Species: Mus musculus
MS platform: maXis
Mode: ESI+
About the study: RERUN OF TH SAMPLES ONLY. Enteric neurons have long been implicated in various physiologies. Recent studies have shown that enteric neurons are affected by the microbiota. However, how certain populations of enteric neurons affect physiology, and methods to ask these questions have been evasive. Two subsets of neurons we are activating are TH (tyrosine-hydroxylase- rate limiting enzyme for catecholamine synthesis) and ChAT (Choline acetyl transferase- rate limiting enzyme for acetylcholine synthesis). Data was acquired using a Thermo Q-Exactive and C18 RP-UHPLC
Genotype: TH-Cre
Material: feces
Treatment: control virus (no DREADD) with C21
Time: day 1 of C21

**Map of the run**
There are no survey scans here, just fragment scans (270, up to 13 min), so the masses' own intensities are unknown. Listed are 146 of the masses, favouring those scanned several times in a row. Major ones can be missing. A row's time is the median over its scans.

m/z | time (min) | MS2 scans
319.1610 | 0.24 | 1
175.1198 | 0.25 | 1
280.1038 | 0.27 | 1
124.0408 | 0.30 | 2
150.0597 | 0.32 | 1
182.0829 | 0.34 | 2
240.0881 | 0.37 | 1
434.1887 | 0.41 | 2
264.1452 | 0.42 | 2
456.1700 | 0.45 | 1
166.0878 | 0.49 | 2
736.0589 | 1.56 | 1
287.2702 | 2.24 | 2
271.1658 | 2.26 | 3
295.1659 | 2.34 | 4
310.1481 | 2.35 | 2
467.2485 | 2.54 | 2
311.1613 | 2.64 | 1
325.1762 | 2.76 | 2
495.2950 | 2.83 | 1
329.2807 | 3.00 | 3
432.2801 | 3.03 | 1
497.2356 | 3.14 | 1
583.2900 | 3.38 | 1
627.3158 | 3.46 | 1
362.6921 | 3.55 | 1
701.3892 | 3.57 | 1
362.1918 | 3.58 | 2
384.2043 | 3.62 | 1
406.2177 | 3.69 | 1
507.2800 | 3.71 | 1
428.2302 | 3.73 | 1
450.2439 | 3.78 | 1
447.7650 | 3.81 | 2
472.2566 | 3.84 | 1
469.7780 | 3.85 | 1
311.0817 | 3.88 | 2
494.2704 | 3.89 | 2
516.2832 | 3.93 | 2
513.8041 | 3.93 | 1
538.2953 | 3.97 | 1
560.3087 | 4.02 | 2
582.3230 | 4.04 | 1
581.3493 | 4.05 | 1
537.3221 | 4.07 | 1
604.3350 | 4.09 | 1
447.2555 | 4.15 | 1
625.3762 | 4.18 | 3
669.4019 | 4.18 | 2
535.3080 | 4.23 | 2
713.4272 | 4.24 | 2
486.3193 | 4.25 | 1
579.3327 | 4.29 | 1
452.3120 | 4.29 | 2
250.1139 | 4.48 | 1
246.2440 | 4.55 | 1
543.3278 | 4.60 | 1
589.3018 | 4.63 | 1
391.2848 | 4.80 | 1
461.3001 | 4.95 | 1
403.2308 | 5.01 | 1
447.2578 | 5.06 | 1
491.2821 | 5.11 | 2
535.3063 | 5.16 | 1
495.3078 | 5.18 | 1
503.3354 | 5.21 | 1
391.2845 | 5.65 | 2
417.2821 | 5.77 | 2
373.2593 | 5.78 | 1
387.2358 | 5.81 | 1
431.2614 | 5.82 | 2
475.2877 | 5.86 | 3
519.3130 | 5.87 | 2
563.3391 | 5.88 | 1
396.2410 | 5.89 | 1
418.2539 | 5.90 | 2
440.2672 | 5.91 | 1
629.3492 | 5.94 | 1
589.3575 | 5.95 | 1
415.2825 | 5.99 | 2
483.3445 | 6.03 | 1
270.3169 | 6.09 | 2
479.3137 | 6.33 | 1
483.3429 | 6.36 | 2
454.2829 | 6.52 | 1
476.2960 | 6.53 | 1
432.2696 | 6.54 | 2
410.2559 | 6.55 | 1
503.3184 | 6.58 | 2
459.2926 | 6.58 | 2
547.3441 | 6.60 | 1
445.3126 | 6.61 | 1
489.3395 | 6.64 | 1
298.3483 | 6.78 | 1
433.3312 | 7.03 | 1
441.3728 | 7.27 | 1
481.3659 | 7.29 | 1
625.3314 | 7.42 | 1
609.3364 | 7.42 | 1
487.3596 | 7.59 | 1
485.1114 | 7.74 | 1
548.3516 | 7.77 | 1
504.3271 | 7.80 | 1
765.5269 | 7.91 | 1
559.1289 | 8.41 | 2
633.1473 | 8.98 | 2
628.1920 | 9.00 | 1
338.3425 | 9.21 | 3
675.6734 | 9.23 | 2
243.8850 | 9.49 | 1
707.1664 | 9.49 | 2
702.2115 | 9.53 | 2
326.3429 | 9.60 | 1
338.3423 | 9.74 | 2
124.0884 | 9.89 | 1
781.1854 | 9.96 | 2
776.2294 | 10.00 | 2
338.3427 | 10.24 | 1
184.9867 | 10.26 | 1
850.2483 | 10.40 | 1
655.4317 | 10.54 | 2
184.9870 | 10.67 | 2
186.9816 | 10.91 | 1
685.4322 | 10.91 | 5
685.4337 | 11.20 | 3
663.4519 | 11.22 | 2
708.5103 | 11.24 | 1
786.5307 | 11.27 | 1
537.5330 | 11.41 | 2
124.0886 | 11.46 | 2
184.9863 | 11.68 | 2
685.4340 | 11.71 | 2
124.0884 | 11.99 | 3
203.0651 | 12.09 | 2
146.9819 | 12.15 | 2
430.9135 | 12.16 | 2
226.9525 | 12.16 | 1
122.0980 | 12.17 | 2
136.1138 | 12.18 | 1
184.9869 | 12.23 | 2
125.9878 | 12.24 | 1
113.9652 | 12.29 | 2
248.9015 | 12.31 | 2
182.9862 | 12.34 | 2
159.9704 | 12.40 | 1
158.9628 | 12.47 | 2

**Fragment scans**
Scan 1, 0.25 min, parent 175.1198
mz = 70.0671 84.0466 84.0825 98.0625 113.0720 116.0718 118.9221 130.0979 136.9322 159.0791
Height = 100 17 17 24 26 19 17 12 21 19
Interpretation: [M+H]+ of C6H14N4O2; best candidate, uncertain: Arginine, NC(N)=NCCCC(N)C(=O)O. Estimated probability 0.58.
Structure candidates for C6H14N4O2 [M+H]+, most likely first: Arginine, NC(N)=NCCCC(N)C(=O)O: 0.58; 2-amino-5-(carbamoylamino)pentanamide, NC(=O)NCCCC(N)C(N)=O: 0.09; not listed: 0.33
Fragment ions: m/z 70.0671 C4H8N+; m/z 84.0466 C4H6NO+; m/z 84.0825 C5H10N+; m/z 98.0625 C5H8NO+; m/z 113.0720 C5H9N2O+; m/z 116.0718 C5H10NO2+; m/z 130.0979 C5H12N3O+

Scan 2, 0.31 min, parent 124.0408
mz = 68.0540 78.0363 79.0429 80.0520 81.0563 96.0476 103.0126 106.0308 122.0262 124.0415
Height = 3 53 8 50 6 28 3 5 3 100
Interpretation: C6H6NO2+; most likely C6H5NO2 as [M+H]+. No structure assigned. Estimated probability 0.82.
Structure candidates for C6H5NO2 [M+H]+, most likely first: nicotinic acid, O=C(O)c1cccnc1: 0.49; Isonicotinic acid, O=C(O)c1ccncc1: 0.08; not listed: 0.43
Fragment ions: m/z 78.0363 C5H4N+; m/z 80.0520 C5H6N+; m/z 106.0308 C6H4NO+; m/z 124.0415 precursor

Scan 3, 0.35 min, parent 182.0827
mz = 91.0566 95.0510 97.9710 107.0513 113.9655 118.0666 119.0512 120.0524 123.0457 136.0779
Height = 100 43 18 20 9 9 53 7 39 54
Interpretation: [M+H]+ of Tyrosine (C9H11NO3); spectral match. c1cc(CC(N)C(=O)O)ccc1O.
Fragment ions: m/z 91.0566 C7H7+ benzyl/tropylium; m/z 95.0510 C6H7O+ (piece *c1ccc(O)cc1); m/z 107.0513 C7H7O+ hydroxybenzyl; m/z 118.0666 C8H8N+; m/z 119.0512 C8H7O+; m/z 123.0457 C7H7O2+; m/z 136.0779 C8H10NO+ tyrosine immonium

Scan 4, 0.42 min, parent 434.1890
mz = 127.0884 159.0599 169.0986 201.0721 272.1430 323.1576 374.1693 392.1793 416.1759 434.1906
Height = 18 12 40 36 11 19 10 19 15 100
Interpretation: C17H32N5O4S2+; most likely C17H31N5O4S2 as [M+H]+. No structure assigned. Estimated probability 0.84.
Fragment ions: m/z 127.0884 C6H11N2O+; m/z 159.0599 C6H11N2OS+; m/z 169.0986 C8H13N2O2+; m/z 374.1693 C15H28N5O2S2+; m/z 392.1793 C15H30N5O3S2+; m/z 434.1906 precursor

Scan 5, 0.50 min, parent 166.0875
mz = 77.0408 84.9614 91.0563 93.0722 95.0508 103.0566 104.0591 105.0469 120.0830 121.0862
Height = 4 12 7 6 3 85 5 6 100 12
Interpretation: Neutral formula C9H11NO2 ([M+H]+); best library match Phenylalanine, SMILES O=C(O)C(N)Cc1ccccc1.
Fragment ions: m/z 91.0563 C7H7+ benzyl/tropylium; m/z 93.0722 C7H9+ (piece *Cc1ccccc1); m/z 95.0508 C6H7O+; m/z 103.0566 C8H7+; m/z 120.0830 C8H10N+ phenylalanine immonium

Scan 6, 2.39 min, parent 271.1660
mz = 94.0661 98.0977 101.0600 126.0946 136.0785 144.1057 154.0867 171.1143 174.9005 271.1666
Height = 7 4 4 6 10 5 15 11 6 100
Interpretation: C13H23N2O4+; most likely C13H22N2O4 as [M+H]+. No structure assigned. Estimated probability 0.75.
Structure candidates for C13H22N2O4 [M+H]+, most likely first: O=C(O)CCCCN=CCC=NCCCCC(=O)O (in silico): 0.10; not listed: 0.90
Fragment ions: m/z 94.0661 C6H8N+; m/z 98.0977 C6H12N+; m/z 101.0600 C5H9O2+; m/z 126.0946 C7H12NO+; m/z 136.0785 C8H10NO+; m/z 154.0867 C8H12NO2+; m/z 171.1143 C8H15N2O2+; m/z 271.1666 precursor

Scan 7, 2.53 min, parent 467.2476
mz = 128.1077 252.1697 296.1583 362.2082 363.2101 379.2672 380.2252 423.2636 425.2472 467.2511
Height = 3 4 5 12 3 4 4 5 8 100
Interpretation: C22H35N4O7+; most likely C22H34N4O7 as [M+H]+. No structure assigned. A better scan would help confirm this. Estimated probability 0.72.
Structure candidates for C22H34N4O7 [M+H]+, most likely first: CC(=O)NC(CCCCN=c1ccn(CCCCC(NC(C)=O)C(=O)O)c(C)c1O)C(=O)O: 0.10; not listed: 0.90
Fragment ions: m/z 128.1077 C7H14NO+; m/z 379.2672 C21H35N2O4+; m/z 423.2636 C21H35N4O5+; m/z 425.2472 C20H33N4O6+; m/z 467.2511 precursor

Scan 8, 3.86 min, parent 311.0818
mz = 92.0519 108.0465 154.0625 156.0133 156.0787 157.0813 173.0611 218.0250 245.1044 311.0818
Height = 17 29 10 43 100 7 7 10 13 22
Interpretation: Neutral formula C12H14N4O4S ([M+H]+); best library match Sulfadimethoxine, SMILES N(c1cc(OC)nc(OC)n1)S(=O)(=O)c1ccc(N)cc1. Could also be Sulfadoxine (COc1ncnc(NS(=O)(=O)c2ccc(N)cc2)c1OC).
Fragment ions: m/z 92.0519 C6H6N+; m/z 108.0465 C6H6NO+; m/z 154.0625 C6H8N3O2+; m/z 156.0133 C6H6NO2S+; m/z 156.0787 C6H10N3O2+; m/z 218.0250 C6H8N3O4S+; m/z 245.1044 C12H13N4O2+; m/z 311.0818 precursor

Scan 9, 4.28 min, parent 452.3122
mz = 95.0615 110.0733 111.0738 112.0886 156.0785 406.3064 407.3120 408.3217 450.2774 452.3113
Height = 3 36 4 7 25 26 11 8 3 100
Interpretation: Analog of *NC(Cc1ncc[nH]1)C(=O)O with * = one 18:2 acyl chain; mass difference +34.0055, +H2O2. Formula C24H41N3O5, [M+H]+. Treat the relationship as a lead only.
Fragment ions: m/z 95.0615 C5H7N2+; m/z 110.0733 C5H8N3+; m/z 112.0886 C5H10N3+; m/z 156.0785 C6H10N3O2+; m/z 406.3064 C23H40N3O3+

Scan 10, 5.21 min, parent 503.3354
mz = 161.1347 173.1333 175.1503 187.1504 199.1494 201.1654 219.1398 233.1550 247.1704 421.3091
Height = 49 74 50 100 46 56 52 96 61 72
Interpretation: [M+H]+ of C30H46O6; probably ilexgeninA, CC1CCC2(C(=O)O)CCC3(C)C(=CCC4C5(C)CCC(O)C(C)(C(=O)O)C5CCC43C)C2C1(C)O or a near isomer. Estimated probability 0.72.
Structure candidates for C30H46O6 [M+H]+, most likely first: ilexgeninA, CC1CCC2(C(=O)O)CCC3(C)C(=CCC4C5(C)CCC(O)C(C)(C(=O)O)C5CCC43C)C2C1(C)O: 0.11; 16-Hydroxygypsogenic acid, CC1(C)CCC2(C(=O)O)C(O)CC3(C)C(=CCC4C5(C)CCC(O)C(C)(C(=O)O)C5CCC43C)C2C1: 0.05; not listed: 0.84
Fragment ions: m/z 161.1347 C12H17+; m/z 173.1333 C13H17+; m/z 175.1503 C13H19+; m/z 187.1504 C14H19+; m/z 199.1494 C15H19+; m/z 201.1654 C15H21+; m/z 219.1398 C14H19O2+; m/z 233.1550 C15H21O2+; m/z 247.1704 C16H23O2+

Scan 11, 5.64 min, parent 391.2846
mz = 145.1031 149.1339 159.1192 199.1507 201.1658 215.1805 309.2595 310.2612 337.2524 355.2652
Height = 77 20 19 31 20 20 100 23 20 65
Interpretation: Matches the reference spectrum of 12-Ketolithocholic acid. Formula C24H38O4, ion [M+H]+, structure CC(CCC(=O)O)C1CCC2C3CCC4CC(O)CCC4(C)C3CC(=O)C12C.
Fragment ions: m/z 145.1031 C11H13+; m/z 149.1339 C11H17+; m/z 159.1192 C12H15+; m/z 199.1507 C15H19+; m/z 201.1658 C15H21+; m/z 215.1805 C16H23+; m/z 309.2595 C23H33+; m/z 337.2524 C24H33O+; m/z 355.2652 C24H35O2+

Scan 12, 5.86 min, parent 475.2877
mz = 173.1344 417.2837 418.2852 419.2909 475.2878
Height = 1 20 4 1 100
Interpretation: [M+Na]+ of C22H44O9; best candidate, uncertain: CCCCCCCCOCCOCCOCCOCCOCCOCCOCC(=O)O. Estimated probability 0.62.
Structure candidates for C22H44O9 [M+Na]+, most likely first: CCCCCCCCOCCOCCOCCOCCOCCOCCOCC(=O)O: 0.62; not listed: 0.38
Fragment ions: m/z 417.2837 C20H42NaO7+; m/z 475.2878 precursor

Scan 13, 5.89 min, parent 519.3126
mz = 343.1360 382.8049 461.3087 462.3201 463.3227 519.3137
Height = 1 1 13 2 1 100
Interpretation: [M+Na]+ of C24H48O10; best candidate, uncertain: CCCCCCCCOCCOCCOCCOCCOCCOCCOCCOCC(=O)O. Estimated probability 0.60.
Structure candidates for C24H48O10 [M+Na]+, most likely first: CCCCCCCCOCCOCCOCCOCCOCCOCCOCCOCC(=O)O: 0.60; not listed: 0.40
Fragment ions: m/z 461.3087 C22H46NaO8+; m/z 519.3137 precursor

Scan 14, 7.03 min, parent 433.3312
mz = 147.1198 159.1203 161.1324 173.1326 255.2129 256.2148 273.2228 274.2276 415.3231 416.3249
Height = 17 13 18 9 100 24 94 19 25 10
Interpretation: [M+H]+ of C27H44O4; a weak lead is Barbourgenin, CC1C2C(CC3C4CCC5CC(O)CCC5(C)C4CCC32C)OC12CCC(CO)CO2 or something close to it. Estimated probability 0.50.
Fragment ions: m/z 147.1198 C11H15+; m/z 159.1203 C12H15+; m/z 161.1324 C12H17+; m/z 173.1326 C13H17+; m/z 255.2129 C19H27+; m/z 273.2228 C19H29O+; m/z 415.3231 C27H43O3+

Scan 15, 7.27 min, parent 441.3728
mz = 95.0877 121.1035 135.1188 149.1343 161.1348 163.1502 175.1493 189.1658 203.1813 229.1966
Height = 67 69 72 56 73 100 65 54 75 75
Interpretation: Neutral formula C30H48O2 ([M+H]+); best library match Soyaspongenol C, SMILES CC1(C)C=CC2(C)CCC3(C)C(=CCC4C5(C)CCC(O)C(C)(CO)C5CCC43C)C2C1.
Fragment ions: m/z 95.0877 C7H11+; m/z 121.1035 C9H13+; m/z 135.1188 C10H15+; m/z 149.1343 C11H17+; m/z 161.1348 C12H17+; m/z 163.1502 C12H19+; m/z 175.1493 C13H19+; m/z 189.1658 C14H21+; m/z 203.1813 C15H23+; m/z 229.1966 C17H25+

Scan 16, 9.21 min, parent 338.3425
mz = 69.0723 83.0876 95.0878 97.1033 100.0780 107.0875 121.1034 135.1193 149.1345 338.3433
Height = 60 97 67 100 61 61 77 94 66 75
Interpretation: [M+H]+ of FA 22:1 amide, C22H43NO; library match, given at the level the spectrum supports. Double-bond position and branching are not determined.
Fragment ions: m/z 69.0723 C5H9+; m/z 83.0876 C6H11+; m/z 95.0878 C7H11+; m/z 97.1033 C7H13+; m/z 100.0780 C5H10NO+; m/z 107.0875 C8H11+; m/z 121.1034 C9H13+; m/z 135.1193 C10H15+; m/z 149.1345 C11H17+; m/z 338.3433 precursor

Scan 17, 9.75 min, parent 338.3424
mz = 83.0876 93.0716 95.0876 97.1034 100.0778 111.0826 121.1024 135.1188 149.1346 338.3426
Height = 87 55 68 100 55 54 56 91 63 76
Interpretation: C22H44NO+; most likely C22H43NO as [M+H]+. No structure assigned. Estimated probability 0.96.
Fragment ions: m/z 83.0876 C6H11+; m/z 93.0716 C7H9+; m/z 95.0876 C7H11+; m/z 97.1034 C7H13+; m/z 100.0778 C5H10NO+; m/z 111.0826 C7H11O+; m/z 121.1024 C9H13+; m/z 135.1188 C10H15+; m/z 149.1346 C11H17+; m/z 338.3426 precursor

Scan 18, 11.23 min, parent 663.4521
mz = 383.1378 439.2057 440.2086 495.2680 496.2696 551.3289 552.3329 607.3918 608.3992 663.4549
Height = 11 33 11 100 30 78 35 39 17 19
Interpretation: [M+H]+, C42H63O4P, CC(C)(C)c1ccc(OP(=O)(Oc2ccc(C(C)(C)C)cc2C(C)(C)C)Oc2ccc(C(C)(C)C)cc2C(C)(C)C)c(C(C)(C)C)c1, Tris(2,4-di-tert-butylphenyl)phosphate [level 2].
Fragment ions: m/z 439.2057 C26H32O4P+; m/z 495.2680 C30H40O4P+; m/z 551.3289 C34H48O4P+; m/z 607.3918 C38H56O4P+; m/z 663.4549 precursor

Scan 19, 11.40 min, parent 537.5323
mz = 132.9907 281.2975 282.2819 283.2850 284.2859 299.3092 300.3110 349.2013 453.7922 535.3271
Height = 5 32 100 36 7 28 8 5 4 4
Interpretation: [M+H]+ of C34H68N2O2; a weak lead is N-[2-(hexadecanoylamino)ethyl]hexadecanamide, CCCCCCCCCCCCCCCC(=O)NCCNC(=O)CCCCCCCCCCCCCCC or something close to it. Estimated probability 0.66. Class: Fatty Acyls.
Fragment ions: m/z 281.2975 C18H37N2+; m/z 282.2819 C18H36NO+; m/z 299.3092 C18H39N2O+

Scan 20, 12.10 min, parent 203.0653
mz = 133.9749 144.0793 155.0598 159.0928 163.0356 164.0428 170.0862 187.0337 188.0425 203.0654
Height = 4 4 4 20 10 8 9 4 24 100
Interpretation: C11H11N2S+; most likely C11H10N2S as [M+H]+. No structure assigned. Estimated probability 0.81.
Structure candidates, most likely first: 1,6-dimethyl-[1,3]thiazolo[3,2-a]benzimidazole, Cc1ccc2c(c1)nc1scc(C)n12 as [M+H]+: 0.27; 1,4-dimethyl-[1,3]thiazolo[3,2-a]benzimidazol-4-ium, Cc1csc2n1c1ccccc1[n+]2C as [M]+: 0.15; Cc1ccc2nc3scc(C)n3c2c1 as [M+H]+ (in silico): 0.10; not listed: 0.48
Fragment ions: m/z 159.0928 C10H11N2+; m/z 163.0356 C8H7N2S+; m/z 187.0337 C10H7N2S+; m/z 203.0654 precursor

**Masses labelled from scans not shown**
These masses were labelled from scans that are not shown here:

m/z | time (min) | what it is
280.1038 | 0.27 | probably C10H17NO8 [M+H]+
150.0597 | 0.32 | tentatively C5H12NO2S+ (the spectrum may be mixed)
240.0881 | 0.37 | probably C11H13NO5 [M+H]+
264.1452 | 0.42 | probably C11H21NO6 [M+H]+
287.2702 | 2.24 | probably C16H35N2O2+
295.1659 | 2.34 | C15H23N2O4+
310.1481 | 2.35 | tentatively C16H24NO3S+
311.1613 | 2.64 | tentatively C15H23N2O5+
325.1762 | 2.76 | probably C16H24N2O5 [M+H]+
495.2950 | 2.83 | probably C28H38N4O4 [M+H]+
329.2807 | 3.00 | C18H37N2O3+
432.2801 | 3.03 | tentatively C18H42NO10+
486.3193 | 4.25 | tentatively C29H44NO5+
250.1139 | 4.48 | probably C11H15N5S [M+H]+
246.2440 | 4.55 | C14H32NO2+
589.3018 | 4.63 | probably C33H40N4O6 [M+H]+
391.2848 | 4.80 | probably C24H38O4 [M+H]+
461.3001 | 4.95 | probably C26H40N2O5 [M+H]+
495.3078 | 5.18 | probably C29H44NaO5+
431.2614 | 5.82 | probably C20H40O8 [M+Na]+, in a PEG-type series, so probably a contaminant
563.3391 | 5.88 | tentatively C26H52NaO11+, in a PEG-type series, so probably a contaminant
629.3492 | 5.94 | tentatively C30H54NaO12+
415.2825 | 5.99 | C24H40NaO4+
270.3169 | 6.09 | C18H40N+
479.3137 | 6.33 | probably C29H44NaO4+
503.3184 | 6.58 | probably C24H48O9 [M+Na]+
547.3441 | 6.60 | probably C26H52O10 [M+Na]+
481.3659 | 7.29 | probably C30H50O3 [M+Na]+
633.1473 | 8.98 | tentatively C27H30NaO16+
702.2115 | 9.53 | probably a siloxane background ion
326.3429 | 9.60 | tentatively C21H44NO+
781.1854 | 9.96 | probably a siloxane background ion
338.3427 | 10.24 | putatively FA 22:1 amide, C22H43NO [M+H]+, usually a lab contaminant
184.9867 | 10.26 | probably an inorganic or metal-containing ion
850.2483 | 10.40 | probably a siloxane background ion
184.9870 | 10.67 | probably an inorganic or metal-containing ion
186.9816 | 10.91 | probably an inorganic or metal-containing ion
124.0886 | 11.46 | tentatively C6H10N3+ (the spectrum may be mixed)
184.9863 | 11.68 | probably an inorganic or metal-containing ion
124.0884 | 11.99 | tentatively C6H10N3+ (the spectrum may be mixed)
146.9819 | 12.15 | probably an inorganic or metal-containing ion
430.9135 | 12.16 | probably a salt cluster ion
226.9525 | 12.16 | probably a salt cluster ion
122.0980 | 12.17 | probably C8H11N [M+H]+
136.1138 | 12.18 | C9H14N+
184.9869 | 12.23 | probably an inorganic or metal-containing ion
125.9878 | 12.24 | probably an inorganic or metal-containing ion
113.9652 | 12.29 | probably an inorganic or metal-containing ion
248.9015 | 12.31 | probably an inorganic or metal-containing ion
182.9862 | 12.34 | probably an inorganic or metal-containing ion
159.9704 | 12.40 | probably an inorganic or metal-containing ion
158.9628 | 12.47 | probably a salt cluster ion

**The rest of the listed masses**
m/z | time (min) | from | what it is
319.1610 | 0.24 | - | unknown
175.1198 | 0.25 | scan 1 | tentatively Arginine, C6H14N4O2 [M+H]+
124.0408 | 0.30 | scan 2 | probably C6H5NO2 [M+H]+
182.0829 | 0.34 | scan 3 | putatively Tyrosine, C9H11NO3 [M+H]+
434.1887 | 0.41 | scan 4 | probably C17H31N5O4S2 [M+H]+
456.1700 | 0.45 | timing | probably [M+Na]+ of the molecule that gives 434.1887 (C17H31N5O4S2)
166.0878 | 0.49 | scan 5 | putatively Phenylalanine, C9H11NO2 [M+H]+
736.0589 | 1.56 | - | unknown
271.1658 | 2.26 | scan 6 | probably C13H22N2O4 [M+H]+
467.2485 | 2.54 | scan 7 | probably C22H34N4O7 [M+H]+
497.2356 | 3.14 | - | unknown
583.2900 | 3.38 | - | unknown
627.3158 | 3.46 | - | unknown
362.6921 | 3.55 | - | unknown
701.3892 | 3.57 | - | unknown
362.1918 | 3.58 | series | probably an ethoxylated polymer, one of a series 44.026 Da apart in neutral mass
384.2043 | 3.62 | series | probably an ethoxylated polymer, one of a series 44.026 Da apart in neutral mass
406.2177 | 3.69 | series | probably an ethoxylated polymer, one of a series 44.026 Da apart in neutral mass
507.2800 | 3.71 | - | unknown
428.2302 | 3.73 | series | probably an ethoxylated polymer, one of a series 44.026 Da apart in neutral mass
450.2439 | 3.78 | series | probably an ethoxylated polymer, one of a series 44.026 Da apart in neutral mass
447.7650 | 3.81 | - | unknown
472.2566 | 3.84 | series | probably an ethoxylated polymer, one of a series 44.026 Da apart in neutral mass
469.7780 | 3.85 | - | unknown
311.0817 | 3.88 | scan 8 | putatively Sulfadimethoxine or an isomer, C12H14N4O4S [M+H]+, often an added standard
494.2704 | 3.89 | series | probably an ethoxylated polymer, one of a series 44.026 Da apart in neutral mass
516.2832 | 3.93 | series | probably an ethoxylated polymer, one of a series 44.026 Da apart in neutral mass
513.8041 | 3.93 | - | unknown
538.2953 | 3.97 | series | probably an ethoxylated polymer, one of a series 44.026 Da apart in neutral mass
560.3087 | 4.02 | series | probably an ethoxylated polymer, one of a series 44.026 Da apart in neutral mass
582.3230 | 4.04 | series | probably an ethoxylated polymer, one of a series 44.026 Da apart in neutral mass
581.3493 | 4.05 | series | probably an ethoxylated polymer, one of a series 44.026 Da apart in neutral mass
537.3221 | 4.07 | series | probably an ethoxylated polymer, one of a series 44.026 Da apart in neutral mass
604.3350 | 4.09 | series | probably an ethoxylated polymer, one of a series 44.026 Da apart in neutral mass
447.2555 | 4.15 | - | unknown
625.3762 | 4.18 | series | probably an ethoxylated polymer, one of a series 44.026 Da apart in neutral mass
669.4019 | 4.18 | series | probably an ethoxylated polymer, one of a series 44.026 Da apart in neutral mass
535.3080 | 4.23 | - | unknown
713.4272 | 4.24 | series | probably an ethoxylated polymer, one of a series 44.026 Da apart in neutral mass
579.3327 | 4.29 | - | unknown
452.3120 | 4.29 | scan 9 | probably C24H41N3O5 [M+H]+
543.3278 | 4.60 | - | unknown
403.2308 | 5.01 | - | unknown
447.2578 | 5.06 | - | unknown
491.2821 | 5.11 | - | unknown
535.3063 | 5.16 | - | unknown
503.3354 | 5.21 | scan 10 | likely ilexgeninA or an isomer, C30H46O6 [M+H]+
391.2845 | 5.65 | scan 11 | putatively 12-Ketolithocholic acid, C24H38O4 [M+H]+
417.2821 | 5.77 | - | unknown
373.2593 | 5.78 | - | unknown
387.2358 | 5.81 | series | probably an ethoxylated polymer, one of a series 44.026 Da apart in neutral mass
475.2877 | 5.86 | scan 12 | tentatively CCCCCCCCOCCOCCOCCOCCOCCOCCOCC(=O)O, C22H44O9 [M+Na]+, usually a lab contaminant
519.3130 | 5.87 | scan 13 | tentatively CCCCCCCCOCCOCCOCCOCCOCCOCCOCCOCC(=O)O, C24H48O10 [M+Na]+, usually a lab contaminant
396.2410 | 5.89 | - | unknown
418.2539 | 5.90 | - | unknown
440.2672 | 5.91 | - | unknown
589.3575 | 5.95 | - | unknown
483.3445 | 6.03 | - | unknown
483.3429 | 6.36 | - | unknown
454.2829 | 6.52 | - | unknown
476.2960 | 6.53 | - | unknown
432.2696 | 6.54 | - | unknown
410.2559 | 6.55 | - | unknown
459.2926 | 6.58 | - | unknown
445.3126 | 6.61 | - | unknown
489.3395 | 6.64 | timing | probably [M+H-2H2O]+ of the molecule that gives 547.3441 (C26H52O10)
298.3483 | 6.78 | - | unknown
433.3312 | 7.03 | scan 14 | tentatively Barbourgenin or an isomer, C27H44O4 [M+H]+
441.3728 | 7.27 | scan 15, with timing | putatively Soyaspongenol C, C30H48O2 [M+H]+, though it may just be [M+H-H2O]+ of the molecule that gives 481.3659 (C30H50O3)
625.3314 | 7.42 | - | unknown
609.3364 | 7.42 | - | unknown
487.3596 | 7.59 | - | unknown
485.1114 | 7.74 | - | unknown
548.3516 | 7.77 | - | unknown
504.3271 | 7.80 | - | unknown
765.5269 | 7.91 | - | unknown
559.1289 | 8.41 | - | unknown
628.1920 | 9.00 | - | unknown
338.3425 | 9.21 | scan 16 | putatively FA 22:1 amide, C22H43NO [M+H]+, usually a lab contaminant
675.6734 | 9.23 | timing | probably [2M+H]+ of the molecule that gives 338.3425 (putatively FA 22:1 amide), usually a lab contaminant
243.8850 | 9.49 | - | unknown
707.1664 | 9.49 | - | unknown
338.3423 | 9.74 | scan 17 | probably C22H43NO [M+H]+
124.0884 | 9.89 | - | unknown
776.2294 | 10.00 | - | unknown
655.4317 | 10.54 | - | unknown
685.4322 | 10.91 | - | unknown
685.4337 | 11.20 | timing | probably [M+Na]+ of the molecule that gives 663.4519 (putatively Tris(2,4-di-tert-butylphenyl)phosphate), usually a lab contaminant
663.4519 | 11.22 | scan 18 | putatively Tris(2,4-di-tert-butylphenyl)phosphate, C42H63O4P [M+H]+, usually a lab contaminant
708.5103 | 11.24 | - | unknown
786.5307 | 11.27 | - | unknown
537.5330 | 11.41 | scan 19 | tentatively N-[2-(hexadecanoylamino)ethyl]hexadecanamide or an isomer, C34H68N2O2 [M+H]+, usually a lab contaminant
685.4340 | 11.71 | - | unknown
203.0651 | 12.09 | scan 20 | probably C11H10N2S [M+H]+

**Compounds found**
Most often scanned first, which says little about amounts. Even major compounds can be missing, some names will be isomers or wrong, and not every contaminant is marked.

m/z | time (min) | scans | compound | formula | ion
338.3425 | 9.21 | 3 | putatively FA 22:1 amide, usually a lab contaminant | C22H43NO | [M+H]+
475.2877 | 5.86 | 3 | tentatively CCCCCCCCOCCOCCOCCOCCOCCOCCOCC(=O)O, usually a lab contaminant | C22H44O9 | [M+Na]+
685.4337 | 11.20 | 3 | putatively Tris(2,4-di-tert-butylphenyl)phosphate, usually a lab contaminant | C42H63O4P | probably [M+Na]+
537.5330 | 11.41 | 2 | tentatively N-[2-(hexadecanoylamino)ethyl]hexadecanamide or an isomer, usually a lab contaminant | C34H68N2O2 | [M+H]+
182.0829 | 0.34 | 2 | putatively Tyrosine | C9H11NO3 | [M+H]+
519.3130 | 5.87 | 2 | tentatively CCCCCCCCOCCOCCOCCOCCOCCOCCOCCOCC(=O)O, usually a lab contaminant | C24H48O10 | [M+Na]+
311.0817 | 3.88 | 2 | putatively Sulfadimethoxine or an isomer, often an added standard | C12H14N4O4S | [M+H]+
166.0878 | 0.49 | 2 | putatively Phenylalanine | C9H11NO2 | [M+H]+
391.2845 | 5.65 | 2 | putatively 12-Ketolithocholic acid | C24H38O4 | [M+H]+
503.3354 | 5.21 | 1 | likely ilexgeninA or an isomer | C30H46O6 | [M+H]+
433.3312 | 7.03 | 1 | tentatively Barbourgenin or an isomer | C27H44O4 | [M+H]+
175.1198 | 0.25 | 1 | tentatively Arginine | C6H14N4O2 | [M+H]+